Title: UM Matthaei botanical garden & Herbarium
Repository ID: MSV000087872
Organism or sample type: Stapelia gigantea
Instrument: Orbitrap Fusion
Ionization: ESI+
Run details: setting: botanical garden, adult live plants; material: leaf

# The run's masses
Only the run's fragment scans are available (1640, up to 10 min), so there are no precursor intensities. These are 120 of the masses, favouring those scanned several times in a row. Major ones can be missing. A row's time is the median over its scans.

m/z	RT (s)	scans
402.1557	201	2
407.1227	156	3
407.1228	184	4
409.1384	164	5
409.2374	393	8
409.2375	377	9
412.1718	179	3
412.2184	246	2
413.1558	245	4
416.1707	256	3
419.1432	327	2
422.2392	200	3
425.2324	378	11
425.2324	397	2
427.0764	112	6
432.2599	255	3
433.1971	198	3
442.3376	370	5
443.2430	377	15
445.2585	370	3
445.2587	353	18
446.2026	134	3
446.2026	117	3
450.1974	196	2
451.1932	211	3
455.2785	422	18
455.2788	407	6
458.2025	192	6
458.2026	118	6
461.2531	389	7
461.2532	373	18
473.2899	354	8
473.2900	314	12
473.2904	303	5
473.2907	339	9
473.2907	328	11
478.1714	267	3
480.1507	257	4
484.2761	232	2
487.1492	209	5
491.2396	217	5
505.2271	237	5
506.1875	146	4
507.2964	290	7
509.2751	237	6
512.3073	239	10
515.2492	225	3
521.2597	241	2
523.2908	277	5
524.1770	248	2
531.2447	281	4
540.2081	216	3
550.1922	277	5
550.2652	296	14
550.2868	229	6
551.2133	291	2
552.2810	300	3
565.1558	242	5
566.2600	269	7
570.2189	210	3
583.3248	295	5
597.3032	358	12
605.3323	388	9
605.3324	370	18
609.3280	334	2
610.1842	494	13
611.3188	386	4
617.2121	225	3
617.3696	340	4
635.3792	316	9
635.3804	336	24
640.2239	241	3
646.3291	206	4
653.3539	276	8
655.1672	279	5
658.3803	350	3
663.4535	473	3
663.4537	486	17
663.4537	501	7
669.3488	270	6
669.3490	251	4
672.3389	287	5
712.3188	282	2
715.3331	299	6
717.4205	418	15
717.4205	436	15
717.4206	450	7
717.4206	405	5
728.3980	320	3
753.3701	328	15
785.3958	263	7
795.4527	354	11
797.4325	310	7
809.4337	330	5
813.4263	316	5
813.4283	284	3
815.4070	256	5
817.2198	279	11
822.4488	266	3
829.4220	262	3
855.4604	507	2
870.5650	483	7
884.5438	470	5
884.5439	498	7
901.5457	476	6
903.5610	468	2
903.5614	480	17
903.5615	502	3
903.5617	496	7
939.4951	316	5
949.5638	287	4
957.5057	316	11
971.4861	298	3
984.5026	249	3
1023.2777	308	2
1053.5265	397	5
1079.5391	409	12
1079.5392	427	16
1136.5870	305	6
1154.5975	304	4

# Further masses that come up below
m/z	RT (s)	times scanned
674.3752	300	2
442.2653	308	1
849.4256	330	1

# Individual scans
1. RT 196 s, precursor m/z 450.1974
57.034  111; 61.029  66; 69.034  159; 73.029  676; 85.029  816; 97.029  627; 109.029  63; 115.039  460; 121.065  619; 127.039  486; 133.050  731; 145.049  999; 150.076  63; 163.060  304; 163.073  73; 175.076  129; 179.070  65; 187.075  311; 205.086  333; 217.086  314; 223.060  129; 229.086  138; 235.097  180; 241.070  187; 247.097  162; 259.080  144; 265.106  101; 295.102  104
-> Fragments: 145.049 C6H9O4+, 133.050 C5H9O4+, 85.029 C4H5O2+, 73.029 C3H5O2+. [M+NH4]+ of C19H28O11; a weak lead is OCC1OC(OCCc2ccc(O)cc2)C(OC2OCC(O)C(O)C2O)C(O)C1O or something close to it. Class: Organooxygen compounds.
Candidates for C19H28O11 [M+NH4]+, with the chance of each:
OCC1OC(OCCc2ccc(O)cc2)C(OC2OCC(O)C(O)C2O)C(O)C1O: 0.29
OCCc1ccc(OC2OC(COC3OCC(O)C(O)C3O)C(O)C(O)C2O)cc1: 0.09
Oc1ccc(CCOC2OC(COC3OCC(O)C(O)C3O)C(O)C(O)C2O)cc1: 0.08
Darendoside A, OCC1OC(OCCc2ccc(O)cc2)C(OC2OCC(O)(CO)C2O)C(O)C1O: 0.03
none of these: 0.51

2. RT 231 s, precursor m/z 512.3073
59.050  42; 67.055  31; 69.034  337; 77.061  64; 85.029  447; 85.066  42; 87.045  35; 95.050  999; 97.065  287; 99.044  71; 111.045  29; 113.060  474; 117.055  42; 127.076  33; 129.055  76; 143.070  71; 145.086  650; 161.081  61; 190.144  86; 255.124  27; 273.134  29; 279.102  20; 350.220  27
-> Assigned ions: 145.086 C7H13O3+, 113.060 C6H9O2+, 95.050 C6H7O+. Likely formula C23H42O11 ([M+NH4]+, ion C23H46NO11+). Class: Organooxygen compounds.

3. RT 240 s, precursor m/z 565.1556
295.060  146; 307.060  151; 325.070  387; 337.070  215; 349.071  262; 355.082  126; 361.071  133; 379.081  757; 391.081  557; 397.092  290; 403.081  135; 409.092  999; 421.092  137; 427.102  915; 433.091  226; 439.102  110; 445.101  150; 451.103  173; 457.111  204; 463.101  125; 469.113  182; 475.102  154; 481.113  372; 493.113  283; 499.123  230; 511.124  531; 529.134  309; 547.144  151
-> Fragment formulas: 511.124 C26H23O11+, 427.102 C22H19O9+. C26H28O14, seen as [M+H]+. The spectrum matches Isoschaftoside, OC1C(O)COC(c2c(O)c(C3OC(CO)C(O)C(O)C3O)c3oc(-c4ccc(O)cc4)cc(=O)c3c2O)C1O (MSI level 2). Ambiguous: Schaftoside (O=c1cc(-c2ccc(O)cc2)oc2c(C3OCC(O)C(O)C3O)c(O)c(C3OC(CO)C(O)C(O)C3O)c(O)c12) fits too. Compound class: Phenylpropanoids and polyketides > Flavonoids.

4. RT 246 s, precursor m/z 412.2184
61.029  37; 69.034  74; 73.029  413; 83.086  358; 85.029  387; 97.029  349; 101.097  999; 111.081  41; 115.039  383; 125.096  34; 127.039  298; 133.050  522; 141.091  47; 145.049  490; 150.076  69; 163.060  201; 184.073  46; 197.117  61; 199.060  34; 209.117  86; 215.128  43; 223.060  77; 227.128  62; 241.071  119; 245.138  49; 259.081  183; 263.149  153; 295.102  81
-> Peaks explained: 133.050 C5H9O4+, 101.097 C6H13O+. [M+NH4]+ of C17H30O10; probably 3-Hexenylvicianoside, CCC=CCCOC1OC(COC2OCC(O)C(O)C2O)C(O)C(O)C1O or a near isomer. Class: Fatty Acyls.
Candidates for C17H30O10 [M+NH4]+, with the chance of each:
3-Hexenylvicianoside, CCC=CCCOC1OC(COC2OCC(O)C(O)C2O)C(O)C(O)C1O: 0.38
CCC=CCCOC1OC(COC2OC(CO)C(O)C2O)C(O)C(O)C1O: 0.09
CCC=CCCOC1OC(COC2OCC(O)(CO)C2O)C(O)C(O)C1O: 0.04
none of these: 0.49

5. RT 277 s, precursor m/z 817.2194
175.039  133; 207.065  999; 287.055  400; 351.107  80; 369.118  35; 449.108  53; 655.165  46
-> Peaks explained: 655.165 C32H31O15+, 449.108 C21H21O11+, 351.107 C17H19O8+, 287.055 C15H11O6+, 207.065 C11H11O4+, 175.039 C10H7O3+. [M+H]+ of C38H40O20; a weak lead is COc1cc(C=CC(=O)OCC2OC(Oc3cc(O)c4c(=O)c(OC5OC(CO)C(O)C(O)C5O)c(-c5ccc(O)cc5)oc4c3)C(O)C(O)C2O)cc(OC)c1O or something close to it. Class: Flavonoids.
Candidates for C38H40O20 [M+H]+, with the chance of each:
COc1cc(C=CC(=O)OCC2OC(Oc3cc(O)c4c(=O)c(OC5OC(CO)C(O)C(O)C5O)c(-c5ccc(O)cc5)oc4c3)C(O)C(O)C2O)cc(OC)c1O: 0.24
COc1cc(C=CC(=O)OCC2OC(Oc3ccc(-c4oc5cc(O)cc(O)c5c(=O)c4OC4OC(CO)C(O)C(O)C4O)cc3)C(O)C(O)C2O)cc(OC)c1O: 0.13
COc1cc(C=CC(=O)OC2C(COC3OC(CO)C(O)C(O)C3O)OC(Oc3cc4c(O)cc(=O)cc-4oc3-c3ccc(O)c(O)c3)C(O)C2O)cc(OC)c1O: 0.10
COc1cc(C=CC(=O)OCC2OC(Oc3c(-c4ccc(O)cc4)oc4cc(OC5OC(CO)C(O)C(O)C5O)cc(O)c4c3=O)C(O)C(O)C2O)cc(OC)c1O: 0.09
COc1cc(C=CC(=O)OC2C(Oc3c(-c4ccc(OC5OC(CO)C(O)C(O)C5O)cc4)oc4cc(O)cc(O)c4c3=O)OC(CO)C(O)C2O)cc(OC)c1O: 0.05
none of these: 0.39

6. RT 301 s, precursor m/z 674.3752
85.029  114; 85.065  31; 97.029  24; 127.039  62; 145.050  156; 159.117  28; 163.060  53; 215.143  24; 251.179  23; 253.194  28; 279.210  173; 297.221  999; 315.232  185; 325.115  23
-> Assigned ions: 315.232 C21H31O2+, 297.221 C21H29O+, 279.210 C21H27+, 145.050 C6H9O4+. [M+NH4]+ of C33H52O13; a weak lead is Carumbelloside I, CC(=O)C1CCC2(O)C3CC=C4CC(OC5OC(COC6OC(CO)C(O)C(O)C6O)C(O)C(O)C5O)CCC4(C)C3CCC12C or something close to it. Class: Steroids and steroid derivatives.
Candidates for C33H52O13 [M+NH4]+, with the chance of each:
Carumbelloside I, CC(=O)C1CCC2(O)C3CC=C4CC(OC5OC(COC6OC(CO)C(O)C(O)C6O)C(O)C(O)C5O)CCC4(C)C3CCC12C: 0.19
CC(=O)C1CCC2(O)C3CC=C4CC(OC5OC(CO)C(OC6OC(CO)C(O)C(O)C6O)C(O)C5O)CCC4(C)C3CCC12C: 0.16
none of these: 0.65

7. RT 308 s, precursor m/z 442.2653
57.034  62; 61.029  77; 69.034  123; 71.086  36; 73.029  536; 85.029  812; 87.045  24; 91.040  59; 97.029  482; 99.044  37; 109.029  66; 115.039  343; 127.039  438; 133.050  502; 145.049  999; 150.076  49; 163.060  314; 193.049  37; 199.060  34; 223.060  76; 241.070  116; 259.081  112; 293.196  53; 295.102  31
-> Fragment formulas: 145.049 C6H9O4+, 133.050 C5H9O4+, 127.039 C6H7O3+, 97.029 C5H5O2+, 85.029 C4H5O2+, 73.029 C3H5O2+. Level 2: 2-octoxy-6-[[(2S,3R,4S,5R)-3,4,5-trihydroxyoxan-2-yl]oxymethyl]oxane-3,4,5-triol | C19H36O10 | [M+NH4]+ | C1(O)C(COC2OCC(O)C(O)C2O)OC(OCCCCCCCC)C(O)C1O No standard was run, so an isomer is possible. Compound class: Lipids and lipid-like molecules > Fatty Acyls.

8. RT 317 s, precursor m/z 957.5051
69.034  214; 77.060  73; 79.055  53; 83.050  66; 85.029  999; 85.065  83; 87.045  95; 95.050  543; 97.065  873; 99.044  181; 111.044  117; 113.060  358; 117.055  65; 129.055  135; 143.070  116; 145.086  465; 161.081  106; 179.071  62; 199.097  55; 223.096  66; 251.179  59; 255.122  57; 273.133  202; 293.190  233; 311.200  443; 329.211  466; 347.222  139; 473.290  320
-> Assigned ions: 329.211 C21H29O3+, 97.065 C6H9O+, 95.050 C6H7O+, 85.029 C4H5O2+. Likely formula C48H76O19 ([M+H]+, ion C48H77O19+).

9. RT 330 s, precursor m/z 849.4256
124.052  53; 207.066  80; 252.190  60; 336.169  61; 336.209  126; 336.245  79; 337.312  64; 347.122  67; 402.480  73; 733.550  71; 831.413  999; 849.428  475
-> [M+Na]+ of C42H66O16; a weak lead is 3-Glu-28-Glu Medicagenic acid (NMR), CC1(C)CCC2(C(=O)OC3OC(CO)C(O)C(O)C3O)CCC3(C)C(=CCC4C5(C)CC(O)C(OC6OC(CO)C(O)C(O)C6O)C(C)(C(=O)O)C5CCC43C)C2C1 or something close to it. Another ion of the same compound would help confirm this.

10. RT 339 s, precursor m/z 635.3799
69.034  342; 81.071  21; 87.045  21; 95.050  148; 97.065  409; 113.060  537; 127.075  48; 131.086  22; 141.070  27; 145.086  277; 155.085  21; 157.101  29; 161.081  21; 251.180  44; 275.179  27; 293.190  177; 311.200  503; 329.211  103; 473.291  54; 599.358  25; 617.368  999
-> Peaks explained: 617.368 C35H53O9+, 311.200 C21H27O2+, 113.060 C6H9O2+, 97.065 C6H9O+. Likely formula C35H54O10 ([M+H]+, ion C35H55O10+). Class: Steroids and steroid derivatives.
Candidates for C35H54O10 [M+H]+, with the chance of each:
COC1CC(OC2CCC3(C)C(=CCC4C3C(OC(C)=O)C(OC(=O)CC(C)C)C3(C)C(C(C)=O)CCC43O)C2)OC(C)C1O: 0.08
COC1CC(OC2C(C)OC(OC3CCC4(C)C(=CCC5C4CCC46C(=O)OC(C)C4CCC56O)C3)CC2OC)OC(C)C1O: 0.05
none of these: 0.87

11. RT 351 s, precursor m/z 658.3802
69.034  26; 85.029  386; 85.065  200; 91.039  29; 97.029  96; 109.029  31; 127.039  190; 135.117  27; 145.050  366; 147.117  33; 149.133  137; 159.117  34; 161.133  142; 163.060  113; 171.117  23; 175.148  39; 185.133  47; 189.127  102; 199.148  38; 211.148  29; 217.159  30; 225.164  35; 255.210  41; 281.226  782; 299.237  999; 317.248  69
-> Assigned product ions: 299.237 C21H31O+, 281.226 C21H29+, 145.050 C6H9O4+, 127.039 C6H7O3+, 85.065 C5H9O+, 85.029 C4H5O2+. [M+NH4]+ of C33H52O12; a weak lead is CC(=O)C1CCC2C3CC=C4CC(OC5OC(CO)C(O)C(O)C5OC5OC(CO)C(O)C(O)C5O)CCC4(C)C3CCC12C or something close to it. Class: Steroids and steroid derivatives.
Candidates for C33H52O12 [M+NH4]+, with the chance of each:
CC(=O)C1CCC2C3CC=C4CC(OC5OC(CO)C(O)C(O)C5OC5OC(CO)C(O)C(O)C5O)CCC4(C)C3CCC12C: 0.10
CC(=O)C1CCC2C3CC=C4CC(OC5OC(COC6OC(CO)C(O)C(O)C6O)C(O)C(O)C5O)CCC4(C)C3CCC12C: 0.07
CC(=O)C1CCC2C3CC=C4CC(OC5OC(CO)C(OC6OC(CO)C(O)C(O)C6O)C(O)C5O)CCC4(C)C3CCC12C (in silico): 0.03
none of these: 0.80

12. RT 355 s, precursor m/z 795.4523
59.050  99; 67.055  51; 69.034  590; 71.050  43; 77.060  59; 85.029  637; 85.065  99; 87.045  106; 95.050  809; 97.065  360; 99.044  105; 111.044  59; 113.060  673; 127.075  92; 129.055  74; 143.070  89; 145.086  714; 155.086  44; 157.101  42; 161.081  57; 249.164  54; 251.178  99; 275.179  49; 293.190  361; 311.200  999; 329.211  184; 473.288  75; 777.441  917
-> Assigned product ions: 777.441 C42H65O13+, 311.200 C21H27O2+, 145.086 C7H13O3+, 113.060 C6H9O2+, 95.050 C6H7O+, 85.029 C4H5O2+. Likely formula C42H66O14 ([M+H]+, ion C42H67O14+). Class: Steroids and steroid derivatives.
Candidates for C42H66O14 [M+H]+, with the chance of each:
Tenacissoside H, CCC(C)C(=O)OC1C2C3(C)CCC(OC4CC(OC)C(OC5OC(C)C(O)C(OC)C5O)C(C)O4)CC3CCC23OC32CCC(C(C)=O)C2(C)C1OC(C)=O: 0.29
COC1CC(OC2CCC3(C)C(=CCC45OC(C)C6CCC(=O)C6(C)C(CC43)O5)C2)OC(C)C1OC1CC(OC)C(OC2OC(C)C(O)C(OC)C2O)C(C)O1: 0.05
CCC(C)C(=O)OC1C(OC(C)=O)C2C3(C)CCC(OC4CC(OC)C(OC5OC(C)C(O)C(OC)C5O)C(C)O4)CC3CCC23OC32CCC(C(C)=O)C12C: 0.04
none of these: 0.62

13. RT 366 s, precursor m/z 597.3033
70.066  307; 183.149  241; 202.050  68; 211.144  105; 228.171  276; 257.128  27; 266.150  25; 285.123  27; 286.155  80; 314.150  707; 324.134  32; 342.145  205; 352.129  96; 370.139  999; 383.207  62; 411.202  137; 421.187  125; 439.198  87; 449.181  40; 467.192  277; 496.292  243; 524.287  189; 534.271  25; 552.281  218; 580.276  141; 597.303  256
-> Likely formula C30H40N6O7 ([M+H]+, ion C30H41N6O7+). Class: Carboxylic acids and derivatives.

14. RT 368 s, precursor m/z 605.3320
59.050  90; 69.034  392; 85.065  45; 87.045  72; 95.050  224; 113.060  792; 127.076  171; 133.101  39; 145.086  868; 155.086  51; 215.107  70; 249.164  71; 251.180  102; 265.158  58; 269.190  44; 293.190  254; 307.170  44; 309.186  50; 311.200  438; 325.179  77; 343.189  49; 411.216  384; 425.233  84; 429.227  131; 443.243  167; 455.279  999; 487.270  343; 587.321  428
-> Assigned product ions: 455.279 C28H39O5+, 145.086 C7H13O3+. Likely formula C33H48O10 ([M+H]+, ion C33H49O10+). Class: Steroids and steroid derivatives.

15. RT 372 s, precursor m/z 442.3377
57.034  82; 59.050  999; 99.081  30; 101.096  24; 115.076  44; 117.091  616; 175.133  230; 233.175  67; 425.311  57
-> Peaks explained: 117.091 C6H13O2+, 59.050 C3H7O+. Likely PPG (7), CC(O)COC(C)COC(C)COC(C)COC(C)COC(C)COC(C)CO (C21H44O8, [M+NH4]+). Class: Organooxygen compounds.
Candidates for C21H44O8 [M+NH4]+, with the chance of each:
PPG (7), CC(O)COC(C)COC(C)COC(C)COC(C)COC(C)COC(C)CO: 0.86
CC(O)COCC(C)OCC(C)OCC(C)OCC(C)OCC(C)OCC(C)O: 0.03
none of these: 0.11

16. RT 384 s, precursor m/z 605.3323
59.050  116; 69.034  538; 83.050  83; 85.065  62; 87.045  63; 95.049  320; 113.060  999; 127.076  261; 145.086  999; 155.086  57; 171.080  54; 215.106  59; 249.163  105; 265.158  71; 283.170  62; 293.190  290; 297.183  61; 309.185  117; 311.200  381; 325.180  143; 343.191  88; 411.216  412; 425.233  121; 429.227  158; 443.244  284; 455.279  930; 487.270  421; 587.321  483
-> Assigned ions: 587.321 C33H47O9+, 487.270 C28H39O7+, 455.279 C28H39O5+, 145.086 C7H13O3+, 113.060 C6H9O2+, 69.034 C4H5O+. Likely formula C33H48O10 ([M+H]+, ion C33H49O10+). Class: Steroids and steroid derivatives.

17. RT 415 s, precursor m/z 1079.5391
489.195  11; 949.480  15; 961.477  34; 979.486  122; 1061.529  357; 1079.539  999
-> Likely formula C53H84O21 ([M+Na]+, ion C53H84NaO21+). Class: Steroids and steroid derivatives.

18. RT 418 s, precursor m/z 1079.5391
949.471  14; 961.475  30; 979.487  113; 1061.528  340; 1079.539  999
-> Fragments: 1061.528 C53H82NaO20+, 961.475 C48H74NaO18+. Likely formula C53H84O21 ([M+Na]+, ion C53H84NaO21+). Class: Steroids and steroid derivatives.

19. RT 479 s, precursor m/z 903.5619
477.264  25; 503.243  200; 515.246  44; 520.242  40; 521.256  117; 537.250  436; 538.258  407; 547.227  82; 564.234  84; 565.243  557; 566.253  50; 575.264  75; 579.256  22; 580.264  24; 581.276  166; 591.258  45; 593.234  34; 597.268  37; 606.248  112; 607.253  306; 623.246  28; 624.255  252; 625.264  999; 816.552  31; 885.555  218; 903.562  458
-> Peaks explained: 625.264 C35H37N4O7+, 565.243 C33H33N4O5+, 537.250 C32H33N4O4+. [M+H]+ of C55H74N4O7; a weak lead is C=Cc1c(C)c2cc3nc(c4c5nc(cc6[nH]c(cc1[nH]2)c(C)c6CC)C(C)=C5C(=O)OC4(O)C(=O)OC)C(CCC(=O)OCC=C(C)CCCC(C)CCCC(C)CCCC(C)C)C3C or something close to it. Class: Tetrapyrroles and derivatives.

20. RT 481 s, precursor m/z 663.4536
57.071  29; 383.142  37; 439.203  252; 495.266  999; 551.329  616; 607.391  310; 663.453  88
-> Losses: C4H8 (butene) to 607.391. C42H63O4P, seen as [M+H]+. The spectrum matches Tris(2,4-di-tert-butylphenyl)phosphate, CC(C)(C)c1ccc(OP(=O)(Oc2ccc(C(C)(C)C)cc2C(C)(C)C)Oc2ccc(C(C)(C)C)cc2C(C)(C)C)c(C(C)(C)C)c1 (MSI level 2). Compound class: Organic phosphoric acids and derivatives.

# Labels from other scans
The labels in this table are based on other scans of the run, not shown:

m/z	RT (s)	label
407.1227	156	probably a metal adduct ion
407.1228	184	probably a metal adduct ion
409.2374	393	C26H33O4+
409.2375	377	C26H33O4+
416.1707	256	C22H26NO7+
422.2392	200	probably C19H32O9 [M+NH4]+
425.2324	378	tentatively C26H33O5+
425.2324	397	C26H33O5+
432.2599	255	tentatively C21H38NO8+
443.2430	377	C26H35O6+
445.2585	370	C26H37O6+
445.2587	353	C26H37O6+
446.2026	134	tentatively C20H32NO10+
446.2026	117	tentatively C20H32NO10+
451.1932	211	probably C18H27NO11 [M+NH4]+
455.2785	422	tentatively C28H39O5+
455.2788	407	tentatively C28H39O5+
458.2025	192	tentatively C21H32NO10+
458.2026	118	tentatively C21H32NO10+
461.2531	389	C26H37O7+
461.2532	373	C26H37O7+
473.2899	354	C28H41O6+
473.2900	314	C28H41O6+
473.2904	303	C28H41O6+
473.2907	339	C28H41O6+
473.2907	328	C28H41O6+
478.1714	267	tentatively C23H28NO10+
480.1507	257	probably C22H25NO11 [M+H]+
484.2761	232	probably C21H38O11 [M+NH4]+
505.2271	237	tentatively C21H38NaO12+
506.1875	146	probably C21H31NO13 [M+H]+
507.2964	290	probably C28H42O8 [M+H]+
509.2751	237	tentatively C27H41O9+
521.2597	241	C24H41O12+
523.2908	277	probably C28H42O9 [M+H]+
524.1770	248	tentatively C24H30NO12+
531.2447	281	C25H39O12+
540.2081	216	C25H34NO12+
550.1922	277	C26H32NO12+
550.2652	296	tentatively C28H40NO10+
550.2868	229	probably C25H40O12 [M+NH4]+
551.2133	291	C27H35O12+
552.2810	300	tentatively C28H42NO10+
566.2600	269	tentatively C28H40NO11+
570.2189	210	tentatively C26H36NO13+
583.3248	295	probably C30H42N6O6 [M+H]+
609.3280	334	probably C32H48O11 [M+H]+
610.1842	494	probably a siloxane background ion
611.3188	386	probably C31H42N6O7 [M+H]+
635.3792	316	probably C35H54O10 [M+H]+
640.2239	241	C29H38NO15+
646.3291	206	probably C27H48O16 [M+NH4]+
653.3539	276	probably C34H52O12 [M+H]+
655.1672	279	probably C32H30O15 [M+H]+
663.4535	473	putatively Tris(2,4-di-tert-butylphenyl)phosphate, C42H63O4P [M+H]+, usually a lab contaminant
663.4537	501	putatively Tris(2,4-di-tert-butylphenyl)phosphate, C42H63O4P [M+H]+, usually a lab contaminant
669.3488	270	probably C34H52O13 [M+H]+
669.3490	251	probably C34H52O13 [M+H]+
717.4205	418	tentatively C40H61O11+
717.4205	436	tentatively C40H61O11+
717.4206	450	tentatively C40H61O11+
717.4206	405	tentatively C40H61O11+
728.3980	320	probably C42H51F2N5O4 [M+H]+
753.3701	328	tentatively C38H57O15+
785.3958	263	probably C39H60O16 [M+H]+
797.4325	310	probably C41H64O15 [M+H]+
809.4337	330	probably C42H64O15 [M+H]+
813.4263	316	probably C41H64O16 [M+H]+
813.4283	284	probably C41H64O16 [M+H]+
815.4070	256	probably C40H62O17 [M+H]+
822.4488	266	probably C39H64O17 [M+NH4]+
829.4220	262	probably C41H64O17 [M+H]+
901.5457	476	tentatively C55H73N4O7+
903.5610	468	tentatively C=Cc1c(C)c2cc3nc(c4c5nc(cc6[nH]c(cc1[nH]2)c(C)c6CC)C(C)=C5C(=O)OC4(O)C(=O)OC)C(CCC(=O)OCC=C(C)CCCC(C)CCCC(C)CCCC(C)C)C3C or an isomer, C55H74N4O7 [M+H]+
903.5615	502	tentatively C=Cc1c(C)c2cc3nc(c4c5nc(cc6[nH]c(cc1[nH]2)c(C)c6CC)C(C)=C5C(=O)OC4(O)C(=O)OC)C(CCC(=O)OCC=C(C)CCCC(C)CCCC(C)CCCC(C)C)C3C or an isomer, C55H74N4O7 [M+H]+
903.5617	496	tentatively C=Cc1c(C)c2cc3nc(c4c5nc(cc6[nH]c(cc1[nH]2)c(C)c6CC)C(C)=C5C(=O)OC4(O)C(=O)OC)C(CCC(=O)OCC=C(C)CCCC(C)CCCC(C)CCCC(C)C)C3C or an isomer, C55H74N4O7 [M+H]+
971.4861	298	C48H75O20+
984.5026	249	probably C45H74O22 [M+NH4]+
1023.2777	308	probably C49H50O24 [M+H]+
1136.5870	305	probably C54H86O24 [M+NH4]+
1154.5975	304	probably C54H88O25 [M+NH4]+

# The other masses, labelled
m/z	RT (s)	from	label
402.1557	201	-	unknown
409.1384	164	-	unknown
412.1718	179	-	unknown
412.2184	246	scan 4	likely 3-Hexenylvicianoside or an isomer, C17H30O10 [M+NH4]+
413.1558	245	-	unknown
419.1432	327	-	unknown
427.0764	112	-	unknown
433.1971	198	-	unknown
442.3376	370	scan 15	likely PPG (7), C21H44O8 [M+NH4]+, usually a lab contaminant
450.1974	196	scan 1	tentatively OCC1OC(OCCc2ccc(O)cc2)C(OC2OCC(O)C(O)C2O)C(O)C1O or an isomer, C19H28O11 [M+NH4]+
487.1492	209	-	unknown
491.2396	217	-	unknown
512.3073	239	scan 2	probably C23H42O11 [M+NH4]+
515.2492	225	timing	probably [M+H-H2O]+ of the molecule that gives 550.2868 (C25H40O12)
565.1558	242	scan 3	putatively Isoschaftoside or an isomer, C26H28O14 [M+H]+
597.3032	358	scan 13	probably C30H40N6O7 [M+H]+
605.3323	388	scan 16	probably C33H48O10 [M+H]+
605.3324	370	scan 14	probably C33H48O10 [M+H]+
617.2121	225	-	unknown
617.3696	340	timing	probably [M+H-H2O]+ of the molecule that gives 635.3804 (C35H54O10)
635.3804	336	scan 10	probably C35H54O10 [M+H]+
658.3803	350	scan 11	tentatively CC(=O)C1CCC2C3CC=C4CC(OC5OC(CO)C(O)C(O)C5OC5OC(CO)C(O)C(O)C5O)CCC4(C)C3CCC12C or an isomer, C33H52O12 [M+NH4]+
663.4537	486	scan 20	putatively Tris(2,4-di-tert-butylphenyl)phosphate, C42H63O4P [M+H]+, usually a lab contaminant
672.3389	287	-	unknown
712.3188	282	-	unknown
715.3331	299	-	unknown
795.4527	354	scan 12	probably C42H66O14 [M+H]+
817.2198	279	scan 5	tentatively COc1cc(C=CC(=O)OCC2OC(Oc3cc(O)c4c(=O)c(OC5OC(CO)C(O)C(O)C5O)c(-c5ccc(O)cc5)oc4c3)C(O)C(O)C2O)cc(OC)c1O or an isomer, C38H40O20 [M+H]+
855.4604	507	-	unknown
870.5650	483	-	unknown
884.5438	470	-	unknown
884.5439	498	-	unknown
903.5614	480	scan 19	tentatively C=Cc1c(C)c2cc3nc(c4c5nc(cc6[nH]c(cc1[nH]2)c(C)c6CC)C(C)=C5C(=O)OC4(O)C(=O)OC)C(CCC(=O)OCC=C(C)CCCC(C)CCCC(C)CCCC(C)C)C3C or an isomer, C55H74N4O7 [M+H]+
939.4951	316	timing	probably [M+H-H2O]+ of the molecule that gives 957.5057 (C48H76O19)
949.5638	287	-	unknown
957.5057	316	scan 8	probably C48H76O19 [M+H]+
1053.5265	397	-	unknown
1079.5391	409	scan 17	probably C53H84O21 [M+Na]+
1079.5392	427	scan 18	probably C53H84O21 [M+Na]+
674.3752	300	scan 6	tentatively Carumbelloside I or an isomer, C33H52O13 [M+NH4]+
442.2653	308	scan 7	putatively 2-octoxy-6-[[(2S,3R,4S,5R)-3,4,5-trihydroxyoxan-2-yl]oxymethyl]oxane-3,4,5-triol or an isomer, C19H36O10 [M+NH4]+
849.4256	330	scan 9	tentatively 3-Glu-28-Glu Medicagenic acid (NMR) or an isomer, C42H66O16 [M+Na]+

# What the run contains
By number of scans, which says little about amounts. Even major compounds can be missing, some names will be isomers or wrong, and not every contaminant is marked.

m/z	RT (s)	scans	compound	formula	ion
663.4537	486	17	putatively Tris(2,4-di-tert-butylphenyl)phosphate, usually a lab contaminant	C42H63O4P	[M+H]+
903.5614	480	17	tentatively C=Cc1c(C)c2cc3nc(c4c5nc(cc6[nH]c(cc1[nH]2)c(C)c6CC)C(C)=C5C(=O)OC4(O)C(=O)OC)C(CCC(=O)OCC=C(C)CCCC(C)CCCC(C)CCCC(C)C)C3C or an isomer	C55H74N4O7	[M+H]+
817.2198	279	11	tentatively COc1cc(C=CC(=O)OCC2OC(Oc3cc(O)c4c(=O)c(OC5OC(CO)C(O)C(O)C5O)c(-c5ccc(O)cc5)oc4c3)C(O)C(O)C2O)cc(OC)c1O or an isomer	C38H40O20	[M+H]+
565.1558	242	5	putatively Isoschaftoside or an isomer	C26H28O14	[M+H]+
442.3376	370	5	likely PPG (7), usually a lab contaminant	C21H44O8	[M+NH4]+
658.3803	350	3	tentatively CC(=O)C1CCC2C3CC=C4CC(OC5OC(CO)C(O)C(O)C5OC5OC(CO)C(O)C(O)C5O)CCC4(C)C3CCC12C or an isomer	C33H52O12	[M+NH4]+
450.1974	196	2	tentatively OCC1OC(OCCc2ccc(O)cc2)C(OC2OCC(O)C(O)C2O)C(O)C1O or an isomer	C19H28O11	[M+NH4]+
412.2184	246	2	likely 3-Hexenylvicianoside or an isomer	C17H30O10	[M+NH4]+
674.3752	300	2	tentatively Carumbelloside I or an isomer	C33H52O13	[M+NH4]+
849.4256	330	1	tentatively 3-Glu-28-Glu Medicagenic acid (NMR) or an isomer	C42H66O16	[M+Na]+
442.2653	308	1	putatively 2-octoxy-6-[[(2S,3R,4S,5R)-3,4,5-trihydroxyoxan-2-yl]oxymethyl]oxane-3,4,5-triol or an isomer	C19H36O10	[M+NH4]+